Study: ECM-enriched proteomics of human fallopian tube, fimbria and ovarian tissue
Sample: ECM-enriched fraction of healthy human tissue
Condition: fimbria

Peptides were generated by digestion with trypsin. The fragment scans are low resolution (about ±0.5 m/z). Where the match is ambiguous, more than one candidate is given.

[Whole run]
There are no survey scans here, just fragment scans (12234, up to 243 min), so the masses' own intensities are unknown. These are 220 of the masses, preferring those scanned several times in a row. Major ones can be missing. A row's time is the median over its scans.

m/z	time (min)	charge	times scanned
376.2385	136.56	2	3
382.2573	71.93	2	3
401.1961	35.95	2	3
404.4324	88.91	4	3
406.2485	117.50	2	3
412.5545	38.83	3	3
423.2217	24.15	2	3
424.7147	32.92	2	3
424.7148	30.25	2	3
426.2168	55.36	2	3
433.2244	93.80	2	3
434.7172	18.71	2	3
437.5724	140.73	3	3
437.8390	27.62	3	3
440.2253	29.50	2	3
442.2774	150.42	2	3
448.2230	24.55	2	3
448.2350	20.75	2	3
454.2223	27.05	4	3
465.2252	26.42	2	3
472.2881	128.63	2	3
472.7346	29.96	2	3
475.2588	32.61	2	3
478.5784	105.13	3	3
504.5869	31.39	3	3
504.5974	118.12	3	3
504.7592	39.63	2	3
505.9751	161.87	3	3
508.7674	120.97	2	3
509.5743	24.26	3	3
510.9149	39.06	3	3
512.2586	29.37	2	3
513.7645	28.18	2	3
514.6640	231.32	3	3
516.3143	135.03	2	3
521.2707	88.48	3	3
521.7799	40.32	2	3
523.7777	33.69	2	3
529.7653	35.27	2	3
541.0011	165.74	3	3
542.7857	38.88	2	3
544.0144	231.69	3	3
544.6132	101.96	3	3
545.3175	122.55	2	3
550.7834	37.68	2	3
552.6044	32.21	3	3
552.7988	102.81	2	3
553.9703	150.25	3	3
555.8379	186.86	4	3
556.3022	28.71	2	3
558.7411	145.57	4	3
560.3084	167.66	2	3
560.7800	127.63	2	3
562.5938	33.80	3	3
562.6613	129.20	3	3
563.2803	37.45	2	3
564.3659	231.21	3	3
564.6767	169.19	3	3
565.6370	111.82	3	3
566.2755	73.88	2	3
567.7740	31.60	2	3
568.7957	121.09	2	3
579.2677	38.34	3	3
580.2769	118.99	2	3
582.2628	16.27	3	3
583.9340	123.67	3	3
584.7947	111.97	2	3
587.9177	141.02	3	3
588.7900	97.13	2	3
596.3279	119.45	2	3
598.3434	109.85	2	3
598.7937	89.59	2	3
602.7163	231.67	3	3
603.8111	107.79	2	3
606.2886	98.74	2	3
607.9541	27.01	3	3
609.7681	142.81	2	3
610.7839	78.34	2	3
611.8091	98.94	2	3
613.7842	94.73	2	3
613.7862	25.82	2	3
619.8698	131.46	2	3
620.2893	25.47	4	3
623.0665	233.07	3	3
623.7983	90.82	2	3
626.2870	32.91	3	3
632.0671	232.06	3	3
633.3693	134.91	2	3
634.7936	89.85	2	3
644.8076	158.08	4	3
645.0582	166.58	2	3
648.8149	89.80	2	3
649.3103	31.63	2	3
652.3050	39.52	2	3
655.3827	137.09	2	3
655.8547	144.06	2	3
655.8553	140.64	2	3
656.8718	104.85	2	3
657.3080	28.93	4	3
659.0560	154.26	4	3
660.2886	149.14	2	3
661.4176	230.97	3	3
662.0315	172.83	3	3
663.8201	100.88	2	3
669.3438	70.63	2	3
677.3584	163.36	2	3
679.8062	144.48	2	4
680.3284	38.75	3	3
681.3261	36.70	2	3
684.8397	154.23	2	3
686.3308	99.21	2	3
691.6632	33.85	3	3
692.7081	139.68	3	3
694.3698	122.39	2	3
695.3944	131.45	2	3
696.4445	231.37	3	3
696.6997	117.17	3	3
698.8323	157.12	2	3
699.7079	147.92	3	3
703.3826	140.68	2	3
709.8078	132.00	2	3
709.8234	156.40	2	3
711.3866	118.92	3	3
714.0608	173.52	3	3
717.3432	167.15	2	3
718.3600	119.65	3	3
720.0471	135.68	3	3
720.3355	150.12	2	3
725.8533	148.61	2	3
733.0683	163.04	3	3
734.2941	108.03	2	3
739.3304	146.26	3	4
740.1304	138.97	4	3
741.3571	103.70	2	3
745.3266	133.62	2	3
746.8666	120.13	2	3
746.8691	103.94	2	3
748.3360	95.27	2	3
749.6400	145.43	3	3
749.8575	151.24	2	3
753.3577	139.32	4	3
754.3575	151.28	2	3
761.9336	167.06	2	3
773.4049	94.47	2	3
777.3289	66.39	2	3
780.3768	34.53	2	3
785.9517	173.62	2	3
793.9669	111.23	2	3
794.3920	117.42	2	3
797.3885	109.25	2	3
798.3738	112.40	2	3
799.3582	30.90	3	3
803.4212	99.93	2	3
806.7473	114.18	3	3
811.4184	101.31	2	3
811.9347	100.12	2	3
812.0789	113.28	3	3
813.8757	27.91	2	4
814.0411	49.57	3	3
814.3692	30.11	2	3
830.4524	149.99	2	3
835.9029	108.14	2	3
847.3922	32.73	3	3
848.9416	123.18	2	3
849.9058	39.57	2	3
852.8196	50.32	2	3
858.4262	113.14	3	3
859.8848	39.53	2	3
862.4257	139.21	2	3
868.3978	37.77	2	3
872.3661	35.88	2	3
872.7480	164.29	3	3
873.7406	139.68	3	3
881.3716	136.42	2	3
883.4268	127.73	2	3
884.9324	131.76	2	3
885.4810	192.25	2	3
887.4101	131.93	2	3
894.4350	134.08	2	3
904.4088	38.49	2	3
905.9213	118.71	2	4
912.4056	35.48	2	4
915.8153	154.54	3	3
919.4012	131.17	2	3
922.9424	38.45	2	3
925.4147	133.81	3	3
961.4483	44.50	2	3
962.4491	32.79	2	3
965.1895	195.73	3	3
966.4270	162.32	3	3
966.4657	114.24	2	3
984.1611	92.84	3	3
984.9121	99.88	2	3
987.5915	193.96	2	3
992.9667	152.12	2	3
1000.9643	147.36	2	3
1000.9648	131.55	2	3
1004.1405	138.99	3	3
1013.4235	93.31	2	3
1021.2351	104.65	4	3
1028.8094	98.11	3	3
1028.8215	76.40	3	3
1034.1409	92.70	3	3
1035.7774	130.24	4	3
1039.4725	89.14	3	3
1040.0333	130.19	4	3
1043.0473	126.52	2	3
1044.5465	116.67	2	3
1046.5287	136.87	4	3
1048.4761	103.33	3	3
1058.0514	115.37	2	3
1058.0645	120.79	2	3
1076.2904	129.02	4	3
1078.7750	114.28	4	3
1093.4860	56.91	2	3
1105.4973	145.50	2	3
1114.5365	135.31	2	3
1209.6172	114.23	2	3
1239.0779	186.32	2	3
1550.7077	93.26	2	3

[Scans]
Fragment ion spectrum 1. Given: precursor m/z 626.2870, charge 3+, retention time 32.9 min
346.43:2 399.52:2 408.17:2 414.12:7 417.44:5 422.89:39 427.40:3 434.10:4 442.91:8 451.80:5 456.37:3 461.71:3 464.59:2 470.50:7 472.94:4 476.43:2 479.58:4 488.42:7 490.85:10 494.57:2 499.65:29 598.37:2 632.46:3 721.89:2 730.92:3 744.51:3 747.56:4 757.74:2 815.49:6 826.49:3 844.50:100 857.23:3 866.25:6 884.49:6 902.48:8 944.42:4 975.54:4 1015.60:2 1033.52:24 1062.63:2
Sequence: ERNTDQASMPDNTAAQK 99%
From: Myosin-11 (MYH11, P35749) (or a close relative)
Explained peaks: 417.44 is y4+, 632.46 is y6+ +NT, 747.56 is y7+ +D, 844.50 is y8+ +P, 422.89 is y8++, 975.54 is y9+ +M, 488.42 is y9++, 1062.63 is y10+ +S, 744.51 is b6+, 815.49 is b7+ +A, 902.48 is b8+ +S, 451.80 is b8++, 1033.52 is b9+ +M, 826.49 is y8-H2O+, 884.49 is b8-H2O+

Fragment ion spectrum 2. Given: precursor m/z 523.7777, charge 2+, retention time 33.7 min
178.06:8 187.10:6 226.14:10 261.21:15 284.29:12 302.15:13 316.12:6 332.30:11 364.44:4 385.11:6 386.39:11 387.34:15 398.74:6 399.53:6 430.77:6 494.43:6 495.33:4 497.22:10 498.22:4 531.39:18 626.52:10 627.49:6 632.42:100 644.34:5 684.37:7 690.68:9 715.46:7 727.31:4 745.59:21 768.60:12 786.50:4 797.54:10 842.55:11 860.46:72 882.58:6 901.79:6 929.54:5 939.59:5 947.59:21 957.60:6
Sequence: VSDLTQAANK 99%
From: Desmin (DES, P17661)
Explained peaks: 261.21 is y2+ +NK, 332.30 is y3+ +A, 531.39 is y5+ +QA, 632.42 is y6+ +T, 745.59 is y7+ +L, 860.46 is y8+ +D, 430.77 is y8++, 947.59 is y9+ +S, 187.10 is b2+ +VS, 302.15 is b3+ +D, 644.34 is b6+ +LTQ, 715.46 is b7+ +A, 786.50 is b8+ +A, 364.44 is y7-H2O++, 842.55 is y8-H2O+, 929.54 is y9-H2O+, 284.29 is b3-H2O+, 626.52 is b6-H2O+, 768.60 is b8-H2O+, 882.58 is b9-H2O+, 387.34 is a4+

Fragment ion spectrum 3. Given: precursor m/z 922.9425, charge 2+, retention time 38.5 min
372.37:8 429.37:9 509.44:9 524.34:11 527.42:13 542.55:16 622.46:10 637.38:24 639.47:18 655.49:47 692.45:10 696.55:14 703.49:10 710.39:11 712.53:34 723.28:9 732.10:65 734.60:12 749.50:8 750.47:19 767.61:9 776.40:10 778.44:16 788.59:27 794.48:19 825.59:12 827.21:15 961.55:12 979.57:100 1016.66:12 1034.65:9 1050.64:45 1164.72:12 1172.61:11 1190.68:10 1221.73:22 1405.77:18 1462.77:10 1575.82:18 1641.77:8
Sequence: VGP(ox)P(ox)GPSGNAGPP(ox)GP(ox)P(ox)GPAGK 65%; or other 35%
From: Collagen alpha-1(I) chain (COL1A1, P02452), if the peptide is right
Explained peaks: 372.37 is y4+, 429.37 is y5+ +G, 542.55 is y6+ +P(ox), 655.49 is y7+ +P(ox), 712.53 is y8+ +G, 825.59 is y9+ +P(ox), 979.57 is y11+ +GP, 1050.64 is y12+ +A, 1164.72 is y13+ +N, 1221.73 is y14+ +G, 1405.77 is y16+ +PS, 703.49 is y16++, 1462.77 is y17+ +G, 732.10 is y17++, 1575.82 is y18+ +P(ox), 788.59 is y18++, 1190.68 is b14+, 1641.77 is b19+, 524.34 is y6-H2O+, 637.38 is y7-H2O+, 778.44 is b9-NH3+, 1172.61 is b14-H2O+, 509.44 is a6+

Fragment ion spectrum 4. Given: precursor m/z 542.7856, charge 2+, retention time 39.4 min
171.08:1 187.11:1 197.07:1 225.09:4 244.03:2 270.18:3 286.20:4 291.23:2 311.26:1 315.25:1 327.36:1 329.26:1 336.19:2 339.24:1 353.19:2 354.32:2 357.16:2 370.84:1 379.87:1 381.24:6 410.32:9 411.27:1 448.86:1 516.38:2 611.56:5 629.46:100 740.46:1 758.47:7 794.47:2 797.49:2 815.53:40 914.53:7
Sequence: GLVGEP(ox)GPAGSK 90%
From: Collagen alpha-2(I) chain (COL1A2, P08123)
Explained peaks: 291.23 is y3+ +GSK, 516.38 is y6+ +GPA, 629.46 is y7+ +P(ox), 758.47 is y8+ +E, 815.53 is y9+ +G, 914.53 is y10+ +V, 270.18 is b3+ +GLV, 794.47 is b9+

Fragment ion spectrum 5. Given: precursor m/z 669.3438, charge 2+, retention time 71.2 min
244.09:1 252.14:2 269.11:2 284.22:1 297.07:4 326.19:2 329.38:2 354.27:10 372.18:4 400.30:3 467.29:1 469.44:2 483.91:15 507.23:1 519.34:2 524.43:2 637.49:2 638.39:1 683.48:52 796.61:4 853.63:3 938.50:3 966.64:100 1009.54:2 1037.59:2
Sequence: GEGGAP(ox)GLP(ox)GIAGPR 75%; or other 25%
From: Collagen alpha-1(III) chain (COL3A1, P02461), if the peptide is right
Explained peaks: 329.38 is y3+ +GPR, 400.30 is y4+ +A, 683.48 is y7+ +P(ox)GI, 796.61 is y8+ +L, 853.63 is y9+ +G, 966.64 is y10+ +P(ox), 483.91 is y10++, 519.34 is y11++ +A, 372.18 is b5+, 938.50 is b11+, 1009.54 is b12+ +A, 354.27 is b5-H2O+, 467.29 is b6-H2O+, 637.49 is b8-H2O+, 638.39 is b8-H2O+ isotope

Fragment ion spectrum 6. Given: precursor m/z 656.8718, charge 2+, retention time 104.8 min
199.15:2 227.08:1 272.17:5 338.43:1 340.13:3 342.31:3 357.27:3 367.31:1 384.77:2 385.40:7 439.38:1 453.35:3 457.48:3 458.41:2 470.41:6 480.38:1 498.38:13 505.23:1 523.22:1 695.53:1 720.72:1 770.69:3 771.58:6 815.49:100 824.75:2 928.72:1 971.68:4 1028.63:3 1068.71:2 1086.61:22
Sequence: IIDGVPVEITEK 90%
From: Periostin (POSTN, Q15063)
Explained peaks: 815.49 is y7+, 971.68 is y9+ +GV, 1086.61 is y10+ +D, 342.31 is b3+ +IID, 498.38 is b5+ +GV, 480.38 is b5-H2O+, 470.41 is a5+

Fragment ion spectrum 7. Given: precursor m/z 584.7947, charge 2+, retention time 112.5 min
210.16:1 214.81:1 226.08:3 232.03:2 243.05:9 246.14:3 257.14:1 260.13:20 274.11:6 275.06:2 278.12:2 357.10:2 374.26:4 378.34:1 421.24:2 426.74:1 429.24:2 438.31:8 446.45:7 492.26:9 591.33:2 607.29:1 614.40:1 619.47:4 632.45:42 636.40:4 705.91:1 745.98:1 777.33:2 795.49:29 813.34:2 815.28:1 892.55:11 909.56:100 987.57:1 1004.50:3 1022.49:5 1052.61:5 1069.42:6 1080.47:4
Sequence: VC(cam)NYVSWIK 99%
From: Serine protease 1 (PRSS1, P00760, Bos taurus), a common contaminant
Explained peaks: 632.45 is y5+, 795.49 is y6+ +Y, 909.56 is y7+ +N, 260.13 is b2+ +VC(cam), 374.26 is b3+ +N, 636.40 is b5+ +YV, 1022.49 is b8+ +SWI, 892.55 is y7-NH3+, 1052.61 is y8-NH3+, 619.47 is b5-NH3+, 1004.50 is b8-H2O+

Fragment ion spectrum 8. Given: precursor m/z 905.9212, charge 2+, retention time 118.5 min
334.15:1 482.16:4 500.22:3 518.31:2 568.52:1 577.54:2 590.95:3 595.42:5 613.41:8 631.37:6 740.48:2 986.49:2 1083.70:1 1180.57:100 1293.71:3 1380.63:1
Sequence: ISETSLPPDMYEC(cam)LR 99%
From: Lumican (LUM, P51884)
Explained peaks: 577.54 is y4+, 740.48 is y5+ +Y, 986.49 is y7+ +DM, 1180.57 is y9+ +PP, 590.95 is y9++, 1293.71 is y10+ +L, 518.31 is b5+, 631.37 is b6+ +L, 500.22 is b5-H2O+, 613.41 is b6-H2O+

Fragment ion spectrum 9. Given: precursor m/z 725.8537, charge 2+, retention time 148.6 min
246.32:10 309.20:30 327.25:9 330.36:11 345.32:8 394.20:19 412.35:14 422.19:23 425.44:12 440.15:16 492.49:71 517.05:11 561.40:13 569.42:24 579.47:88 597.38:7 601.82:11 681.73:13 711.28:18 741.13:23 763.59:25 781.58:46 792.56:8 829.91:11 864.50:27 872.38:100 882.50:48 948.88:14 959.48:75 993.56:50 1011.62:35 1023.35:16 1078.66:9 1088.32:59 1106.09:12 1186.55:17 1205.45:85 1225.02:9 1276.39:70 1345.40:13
Sequence: (pyro)-QQSLETAMSFVAR 99%
From: Collagen alpha-3(VI) chain (COL6A3, P12111)
Explained peaks: 246.32 is y2+ +AR, 345.32 is y3+ +V, 492.49 is y4+ +F, 579.47 is y5+ +S, 781.58 is y7+ +AM, 882.50 is y8+ +T, 1011.62 is y9+ +E, 327.25 is b3+ +(pyro)-QQS, 440.15 is b4+ +L, 569.42 is b5+ +E, 872.38 is b8+ +TAM, 959.48 is b9+ +S, 1205.45 is b11+ +FV, 1276.39 is b12+ +A, 561.40 is y5-H2O+, 763.59 is y7-H2O+, 864.50 is y8-H2O+, 597.38 is y11-H2O++, 309.20 is b3-H2O+, 422.19 is b4-H2O+, 412.35 is a4+

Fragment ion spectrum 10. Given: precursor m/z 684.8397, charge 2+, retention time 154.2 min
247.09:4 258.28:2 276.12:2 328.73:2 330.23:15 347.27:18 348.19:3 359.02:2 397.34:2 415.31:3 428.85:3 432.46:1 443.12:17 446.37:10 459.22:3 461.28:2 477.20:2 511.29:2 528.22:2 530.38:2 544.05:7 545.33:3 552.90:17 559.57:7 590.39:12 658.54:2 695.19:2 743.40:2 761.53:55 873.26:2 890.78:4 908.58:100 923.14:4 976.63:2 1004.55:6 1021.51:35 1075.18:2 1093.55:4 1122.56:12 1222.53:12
Sequence: N(deam)MTLFSDLVAEK 99%
From: Collagen alpha-2(VI) chain (COL6A2, P12110)
Explained peaks: 276.12 is y2+ +EK, 347.27 is y3+ +A, 446.37 is y4+ +V, 559.57 is y5+ +L, 761.53 is y7+ +SD, 908.58 is y8+ +F, 1021.51 is y9+ +L, 1122.56 is y10+ +T, 247.09 is b2+ +N(deam)M, 461.28 is b4+ +TL, 1093.55 is b10+, 1222.53 is b11+ +E, 743.40 is y7-H2O+, 552.90 is y10-H2O++, 443.12 is b4-H2O+, 590.39 is b5-H2O+, 330.23 is b3-H2O+ or y3-NH3+

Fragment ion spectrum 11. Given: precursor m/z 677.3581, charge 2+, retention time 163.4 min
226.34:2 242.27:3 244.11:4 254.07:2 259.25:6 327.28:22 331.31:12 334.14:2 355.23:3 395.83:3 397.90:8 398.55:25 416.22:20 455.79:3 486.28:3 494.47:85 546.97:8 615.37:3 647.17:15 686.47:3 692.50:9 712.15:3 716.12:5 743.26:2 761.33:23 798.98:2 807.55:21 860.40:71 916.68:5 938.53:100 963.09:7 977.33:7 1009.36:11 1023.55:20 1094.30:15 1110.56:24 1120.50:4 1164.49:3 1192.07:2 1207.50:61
Sequence: (carb)-TVTAMDVVYALK 90%
From: Histone H4 (H4C1, P62805)
Explained peaks: 331.31 is y3+ +ALK, 494.47 is y4+ +Y, 692.50 is y6+ +VV, 807.55 is y7+ +D, 938.53 is y8+ +M, 1009.36 is y9+ +A, 1110.56 is y10+ +T, 244.11 is b2+ +(carb)-TV, 416.22 is b4+ +TA, 761.33 is b7+ +MDV, 860.40 is b8+ +V, 1023.55 is b9+ +Y, 1094.30 is b10+ +A, 1207.50 is b11+ +L, 242.27 is y2-H2O+, 327.28 is b3-H2O+, 743.26 is b7-H2O+, 546.97 is y10-H2O++ or b5+

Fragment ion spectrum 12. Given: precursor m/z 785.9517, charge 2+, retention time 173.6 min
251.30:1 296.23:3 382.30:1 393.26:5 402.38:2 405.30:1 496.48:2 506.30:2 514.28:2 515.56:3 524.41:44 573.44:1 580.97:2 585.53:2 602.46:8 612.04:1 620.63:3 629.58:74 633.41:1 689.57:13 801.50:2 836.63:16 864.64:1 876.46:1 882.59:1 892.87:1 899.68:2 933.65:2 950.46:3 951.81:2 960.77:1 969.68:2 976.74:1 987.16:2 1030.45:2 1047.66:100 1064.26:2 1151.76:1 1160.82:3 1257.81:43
Sequence: ISLPLPNFSSLNLR 99%
From: Vimentin (VIM, P08670)
Explained peaks: 402.38 is y3+ +NLR, 602.46 is y5+ +SL, 689.57 is y6+ +S, 836.63 is y7+ +F, 1047.66 is y9+ +PN, 1160.82 is y10+ +L, 580.97 is y10++, 1257.81 is y11+ +P, 629.58 is y11++, 882.59 is b8+, 969.68 is b9+ +S, 620.63 is y11-H2O++, 296.23 is b3-H2O+, 393.26 is b4-H2O+, 506.30 is b5-H2O+, 864.64 is b8-H2O+, 524.41 is b5+ or y9++

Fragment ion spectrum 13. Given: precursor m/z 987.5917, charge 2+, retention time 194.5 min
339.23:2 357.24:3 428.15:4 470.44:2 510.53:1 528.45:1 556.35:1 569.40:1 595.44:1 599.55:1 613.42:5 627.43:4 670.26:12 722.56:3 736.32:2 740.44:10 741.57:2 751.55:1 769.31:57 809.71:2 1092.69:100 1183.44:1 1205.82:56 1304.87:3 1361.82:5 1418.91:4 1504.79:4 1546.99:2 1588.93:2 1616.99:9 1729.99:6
Sequence: (carb)-VTIAQGGVLPNIQAVLLPK 85%; or other 15%
From: Histone H2AX (H2AX, P16104) (or a close relative)
Explained peaks: 470.44 is y4+, 569.40 is y5+ +V, 1092.69 is y10+, 1205.82 is y11+ +L, 1304.87 is y12+ +V, 1361.82 is y13+ +G, 1418.91 is y14+ +G, 1546.99 is y15+ +Q, 428.15 is b4+, 556.35 is b5+ +Q, 613.42 is b6+ +G, 670.26 is b7+ +G, 769.31 is b8+ +V, 1504.79 is b15+

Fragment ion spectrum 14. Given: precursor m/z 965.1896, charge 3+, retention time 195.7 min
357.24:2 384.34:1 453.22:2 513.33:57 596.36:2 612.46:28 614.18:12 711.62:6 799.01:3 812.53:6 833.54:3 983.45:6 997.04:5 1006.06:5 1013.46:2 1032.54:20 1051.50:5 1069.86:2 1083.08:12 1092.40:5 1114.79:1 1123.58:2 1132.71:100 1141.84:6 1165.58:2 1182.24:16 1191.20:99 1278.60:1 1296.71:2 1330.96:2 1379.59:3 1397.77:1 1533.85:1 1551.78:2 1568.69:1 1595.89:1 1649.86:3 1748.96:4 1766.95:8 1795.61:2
Sequence: VGSAADIPINISETDLSLLTATVVPPSGR 90%
From: Filamin-A (FLNA, P21333)
Explained peaks: 513.33 is y5+, 612.46 is y6+ +V, 812.53 is y8+ +TV, 614.18 is b7+, 1051.50 is b11+, 799.01 is b16++, 1006.06 is b20++, 1141.84 is b23++ +ATV, 1191.20 is b24++ +V, 596.36 is b7-H2O+, 833.54 is b17-H2O++, 997.04 is b20-H2O++, 1032.54 is b21-H2O++, 1132.71 is b23-H2O++, 1182.24 is b24-H2O++, 1083.08 is b22-H2O++ or y21-H2O++

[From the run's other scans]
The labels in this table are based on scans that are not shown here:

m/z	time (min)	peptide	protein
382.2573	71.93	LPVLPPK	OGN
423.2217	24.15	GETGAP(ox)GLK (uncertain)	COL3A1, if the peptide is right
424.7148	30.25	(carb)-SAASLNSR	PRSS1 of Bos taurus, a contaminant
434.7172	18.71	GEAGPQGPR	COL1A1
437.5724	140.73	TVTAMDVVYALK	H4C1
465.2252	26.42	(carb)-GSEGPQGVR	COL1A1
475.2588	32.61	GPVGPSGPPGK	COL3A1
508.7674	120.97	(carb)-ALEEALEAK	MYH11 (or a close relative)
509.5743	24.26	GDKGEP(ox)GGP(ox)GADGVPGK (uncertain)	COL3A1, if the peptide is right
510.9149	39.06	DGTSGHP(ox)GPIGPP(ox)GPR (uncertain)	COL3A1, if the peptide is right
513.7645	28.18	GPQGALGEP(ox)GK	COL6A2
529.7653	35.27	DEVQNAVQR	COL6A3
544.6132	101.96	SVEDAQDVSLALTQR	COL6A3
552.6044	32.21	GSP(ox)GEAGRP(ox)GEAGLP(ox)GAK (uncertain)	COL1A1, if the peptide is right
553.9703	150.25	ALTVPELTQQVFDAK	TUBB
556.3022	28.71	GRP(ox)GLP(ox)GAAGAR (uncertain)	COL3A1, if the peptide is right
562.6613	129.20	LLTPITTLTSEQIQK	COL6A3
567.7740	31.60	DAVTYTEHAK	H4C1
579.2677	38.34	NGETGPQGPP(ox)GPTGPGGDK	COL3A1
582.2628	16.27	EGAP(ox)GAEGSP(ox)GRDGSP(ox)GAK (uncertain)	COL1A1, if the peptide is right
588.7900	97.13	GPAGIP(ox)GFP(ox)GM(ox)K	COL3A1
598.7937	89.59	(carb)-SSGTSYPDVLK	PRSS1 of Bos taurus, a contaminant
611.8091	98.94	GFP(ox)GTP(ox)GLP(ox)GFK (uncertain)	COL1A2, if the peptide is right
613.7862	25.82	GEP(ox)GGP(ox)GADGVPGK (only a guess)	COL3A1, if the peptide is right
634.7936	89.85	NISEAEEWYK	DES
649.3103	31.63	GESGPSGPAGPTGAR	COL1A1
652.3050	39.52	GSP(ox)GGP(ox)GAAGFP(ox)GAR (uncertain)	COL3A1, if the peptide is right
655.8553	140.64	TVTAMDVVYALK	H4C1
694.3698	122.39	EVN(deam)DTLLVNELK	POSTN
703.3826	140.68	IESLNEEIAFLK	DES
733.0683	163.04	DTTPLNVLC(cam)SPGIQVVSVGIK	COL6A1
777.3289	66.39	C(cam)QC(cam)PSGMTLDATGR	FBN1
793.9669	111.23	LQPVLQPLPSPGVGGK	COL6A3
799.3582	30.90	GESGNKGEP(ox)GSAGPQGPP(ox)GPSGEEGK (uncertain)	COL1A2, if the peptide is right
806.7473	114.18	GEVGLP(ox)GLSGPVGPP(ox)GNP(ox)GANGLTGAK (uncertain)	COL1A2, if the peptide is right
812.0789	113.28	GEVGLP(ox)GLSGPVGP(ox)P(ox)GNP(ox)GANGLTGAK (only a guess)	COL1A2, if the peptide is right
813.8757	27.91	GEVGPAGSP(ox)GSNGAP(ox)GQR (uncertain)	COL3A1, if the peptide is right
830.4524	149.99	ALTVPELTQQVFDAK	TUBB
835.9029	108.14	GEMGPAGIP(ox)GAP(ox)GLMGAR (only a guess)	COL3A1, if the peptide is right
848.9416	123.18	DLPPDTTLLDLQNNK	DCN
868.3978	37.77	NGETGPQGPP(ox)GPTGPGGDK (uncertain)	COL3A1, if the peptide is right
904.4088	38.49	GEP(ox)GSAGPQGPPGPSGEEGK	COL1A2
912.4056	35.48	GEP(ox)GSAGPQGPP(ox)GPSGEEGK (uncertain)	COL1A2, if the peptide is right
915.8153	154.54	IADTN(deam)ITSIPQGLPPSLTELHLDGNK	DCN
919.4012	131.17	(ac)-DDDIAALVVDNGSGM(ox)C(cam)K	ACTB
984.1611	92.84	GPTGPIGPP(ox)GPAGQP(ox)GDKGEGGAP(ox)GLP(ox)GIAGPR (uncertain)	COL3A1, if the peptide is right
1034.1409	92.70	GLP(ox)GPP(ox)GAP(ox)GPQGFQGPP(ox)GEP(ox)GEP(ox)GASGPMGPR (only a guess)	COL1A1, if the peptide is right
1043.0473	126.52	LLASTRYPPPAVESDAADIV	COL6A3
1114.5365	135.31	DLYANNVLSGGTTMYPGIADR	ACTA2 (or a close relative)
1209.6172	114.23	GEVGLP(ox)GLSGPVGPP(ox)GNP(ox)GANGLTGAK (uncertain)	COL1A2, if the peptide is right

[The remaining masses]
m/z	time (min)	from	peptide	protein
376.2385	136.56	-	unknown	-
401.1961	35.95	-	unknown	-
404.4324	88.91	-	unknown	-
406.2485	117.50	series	likely an ethoxylated polymer, in a series 44.026 Da apart in neutral mass	-
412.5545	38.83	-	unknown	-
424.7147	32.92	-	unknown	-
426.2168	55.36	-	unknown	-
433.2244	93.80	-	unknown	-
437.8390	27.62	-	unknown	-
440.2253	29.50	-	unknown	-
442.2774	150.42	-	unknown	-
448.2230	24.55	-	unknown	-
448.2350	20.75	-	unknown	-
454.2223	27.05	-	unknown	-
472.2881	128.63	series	likely an ethoxylated polymer, in a series 44.026 Da apart in neutral mass	-
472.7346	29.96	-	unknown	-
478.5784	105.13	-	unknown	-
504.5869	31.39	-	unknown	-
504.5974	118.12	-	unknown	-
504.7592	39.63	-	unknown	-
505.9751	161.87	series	likely an ethoxylated polymer, in a series 44.026 Da apart in neutral mass	-
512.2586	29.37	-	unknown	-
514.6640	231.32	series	likely an ethoxylated polymer, in a series 44.026 Da apart in neutral mass	-
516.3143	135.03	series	likely an ethoxylated polymer, in a series 44.026 Da apart in neutral mass	-
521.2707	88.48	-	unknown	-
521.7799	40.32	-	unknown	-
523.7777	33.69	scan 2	VSDLTQAANK	DES
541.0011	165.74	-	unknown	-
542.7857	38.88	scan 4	GLVGEP(ox)GPAGSK	COL1A2
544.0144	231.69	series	likely an ethoxylated polymer, in a series 44.026 Da apart in neutral mass	-
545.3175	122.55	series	likely an ethoxylated polymer, in a series 44.026 Da apart in neutral mass	-
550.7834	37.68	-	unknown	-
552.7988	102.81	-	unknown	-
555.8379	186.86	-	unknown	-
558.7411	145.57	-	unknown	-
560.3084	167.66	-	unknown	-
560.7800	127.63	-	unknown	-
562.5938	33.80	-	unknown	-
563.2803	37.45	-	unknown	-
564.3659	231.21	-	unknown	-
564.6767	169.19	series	likely an ethoxylated polymer, in a series 44.026 Da apart in neutral mass	-
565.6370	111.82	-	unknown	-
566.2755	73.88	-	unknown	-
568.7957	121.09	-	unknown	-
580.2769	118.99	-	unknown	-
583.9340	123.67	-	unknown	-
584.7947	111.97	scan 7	VC(cam)NYVSWIK	PRSS1 of Bos taurus, a contaminant
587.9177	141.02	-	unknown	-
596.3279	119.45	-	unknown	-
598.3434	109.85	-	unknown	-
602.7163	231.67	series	likely an ethoxylated polymer, in a series 44.026 Da apart in neutral mass	-
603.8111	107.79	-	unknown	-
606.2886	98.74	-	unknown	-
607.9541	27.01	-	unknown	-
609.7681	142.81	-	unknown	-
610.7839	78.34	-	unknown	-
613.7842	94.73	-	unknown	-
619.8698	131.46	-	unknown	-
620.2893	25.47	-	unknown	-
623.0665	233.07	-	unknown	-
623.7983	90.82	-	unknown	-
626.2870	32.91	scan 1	ERNTDQASMPDNTAAQK	MYH11 (or a close relative)
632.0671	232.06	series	likely an ethoxylated polymer, in a series 44.026 Da apart in neutral mass	-
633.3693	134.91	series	likely an ethoxylated polymer, in a series 44.026 Da apart in neutral mass	-
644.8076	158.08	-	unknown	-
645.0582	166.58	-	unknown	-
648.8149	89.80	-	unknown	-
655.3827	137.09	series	likely an ethoxylated polymer, in a series 44.026 Da apart in neutral mass	-
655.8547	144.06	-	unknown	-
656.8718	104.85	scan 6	IIDGVPVEITEK	POSTN
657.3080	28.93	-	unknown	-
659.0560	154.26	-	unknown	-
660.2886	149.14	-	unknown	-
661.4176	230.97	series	likely an ethoxylated polymer, in a series 44.026 Da apart in neutral mass	-
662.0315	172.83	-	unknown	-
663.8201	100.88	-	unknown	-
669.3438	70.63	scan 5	GEGGAP(ox)GLP(ox)GIAGPR (uncertain)	COL3A1, if the peptide is right
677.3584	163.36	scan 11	(carb)-TVTAMDVVYALK	H4C1
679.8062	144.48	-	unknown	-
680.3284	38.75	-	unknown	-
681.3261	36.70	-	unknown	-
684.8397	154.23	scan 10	N(deam)MTLFSDLVAEK	COL6A2
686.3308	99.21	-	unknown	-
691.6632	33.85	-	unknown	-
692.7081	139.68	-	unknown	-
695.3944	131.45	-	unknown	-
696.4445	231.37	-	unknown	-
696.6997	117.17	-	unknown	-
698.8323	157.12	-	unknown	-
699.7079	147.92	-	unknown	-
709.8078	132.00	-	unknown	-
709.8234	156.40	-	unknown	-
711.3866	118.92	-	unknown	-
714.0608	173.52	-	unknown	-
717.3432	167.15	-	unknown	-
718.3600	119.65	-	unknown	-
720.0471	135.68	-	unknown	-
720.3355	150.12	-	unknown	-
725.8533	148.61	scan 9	(pyro)-QQSLETAMSFVAR	COL6A3
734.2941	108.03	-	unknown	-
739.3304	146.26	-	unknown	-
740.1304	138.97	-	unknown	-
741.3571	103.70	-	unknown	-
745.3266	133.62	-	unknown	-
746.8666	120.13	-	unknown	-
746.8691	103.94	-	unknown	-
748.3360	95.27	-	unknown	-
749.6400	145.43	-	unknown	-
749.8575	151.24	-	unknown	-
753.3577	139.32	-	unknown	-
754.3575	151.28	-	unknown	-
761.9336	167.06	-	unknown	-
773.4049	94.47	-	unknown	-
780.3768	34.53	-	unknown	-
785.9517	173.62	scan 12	ISLPLPNFSSLNLR	VIM
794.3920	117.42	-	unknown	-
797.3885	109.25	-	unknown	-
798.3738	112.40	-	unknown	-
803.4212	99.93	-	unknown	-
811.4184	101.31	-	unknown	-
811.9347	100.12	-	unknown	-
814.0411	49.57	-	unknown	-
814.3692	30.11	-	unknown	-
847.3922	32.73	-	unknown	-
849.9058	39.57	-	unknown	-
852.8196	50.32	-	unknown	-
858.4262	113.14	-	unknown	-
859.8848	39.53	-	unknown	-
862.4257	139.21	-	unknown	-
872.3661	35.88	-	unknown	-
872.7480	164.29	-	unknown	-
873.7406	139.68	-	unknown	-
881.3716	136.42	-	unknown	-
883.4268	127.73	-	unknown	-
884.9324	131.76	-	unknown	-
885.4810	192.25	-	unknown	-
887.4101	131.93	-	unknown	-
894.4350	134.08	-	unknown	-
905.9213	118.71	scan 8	ISETSLPPDMYEC(cam)LR	LUM
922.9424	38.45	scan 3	VGP(ox)P(ox)GPSGNAGPP(ox)GP(ox)P(ox)GPAGK (uncertain)	COL1A1, if the peptide is right
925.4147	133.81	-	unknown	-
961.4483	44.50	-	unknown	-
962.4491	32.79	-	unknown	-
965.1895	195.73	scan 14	VGSAADIPINISETDLSLLTATVVPPSGR	FLNA
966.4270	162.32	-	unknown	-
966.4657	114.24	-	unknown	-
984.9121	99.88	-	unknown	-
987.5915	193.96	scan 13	(carb)-VTIAQGGVLPNIQAVLLPK	H2AX (or a close relative)
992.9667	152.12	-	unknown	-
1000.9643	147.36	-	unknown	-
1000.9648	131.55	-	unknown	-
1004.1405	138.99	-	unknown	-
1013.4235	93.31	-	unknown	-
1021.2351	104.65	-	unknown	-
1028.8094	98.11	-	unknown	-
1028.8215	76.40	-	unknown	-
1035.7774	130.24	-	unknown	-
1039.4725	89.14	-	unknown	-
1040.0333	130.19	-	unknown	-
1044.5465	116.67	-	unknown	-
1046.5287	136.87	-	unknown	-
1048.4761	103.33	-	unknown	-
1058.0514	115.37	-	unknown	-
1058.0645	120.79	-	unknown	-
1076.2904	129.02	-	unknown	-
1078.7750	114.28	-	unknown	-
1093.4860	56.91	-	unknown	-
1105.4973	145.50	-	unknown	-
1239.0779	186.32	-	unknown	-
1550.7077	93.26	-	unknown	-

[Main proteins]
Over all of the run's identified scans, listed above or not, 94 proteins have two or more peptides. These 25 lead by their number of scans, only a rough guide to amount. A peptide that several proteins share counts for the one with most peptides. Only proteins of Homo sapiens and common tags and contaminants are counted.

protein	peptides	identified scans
Serine protease 1 (PRSS1, P00760, Bos taurus), a common contaminant	16	297
Collagen alpha-1(III) chain (COL3A1, P02461)	47	173
Collagen alpha-1(I) chain (COL1A1, P02452)	41	150
Collagen alpha-2(I) chain (COL1A2, P08123)	38	130
Myosin-11 (MYH11, P35749)	55	128
Collagen alpha-3(VI) chain (COL6A3, P12111)	52	107
Desmin (DES, P17661)	25	56
Fibrillin-1 (FBN1, P35555)	35	51
Actin, cytoplasmic 1 (ACTB, P60709)	16	49
Filamin-A (FLNA, P21333)	33	45
Actin, aortic smooth muscle (ACTA2, P62736)	14	37
Histone H2AX (H2AX, P16104) (or a close relative)	7	33
Decorin (DCN, P07585)	7	32
Basement membrane-specific heparan sulfate proteoglycan core protein (HSPG2, P98160)	19	30
Collagen alpha-1(VI) chain (COL6A1, P12109)	10	29
Myosin-9 (MYH9, P35579)	21	28
Collagen alpha-1(XIV) chain (COL14A1, Q05707)	16	28
Collagen alpha-2(VI) chain (COL6A2, P12110)	11	28
Laminin subunit beta-2 (LAMB2, P55268)	20	27
Laminin subunit gamma-1 (LAMC1, P11047)	12	26
Lumican (LUM, P51884)	8	24
Periostin (POSTN, Q15063)	12	22
Vimentin (VIM, P08670)	12	21
Histone H4 (H4C1, P62805)	3	21
Mimecan (OGN, P20774)	8	20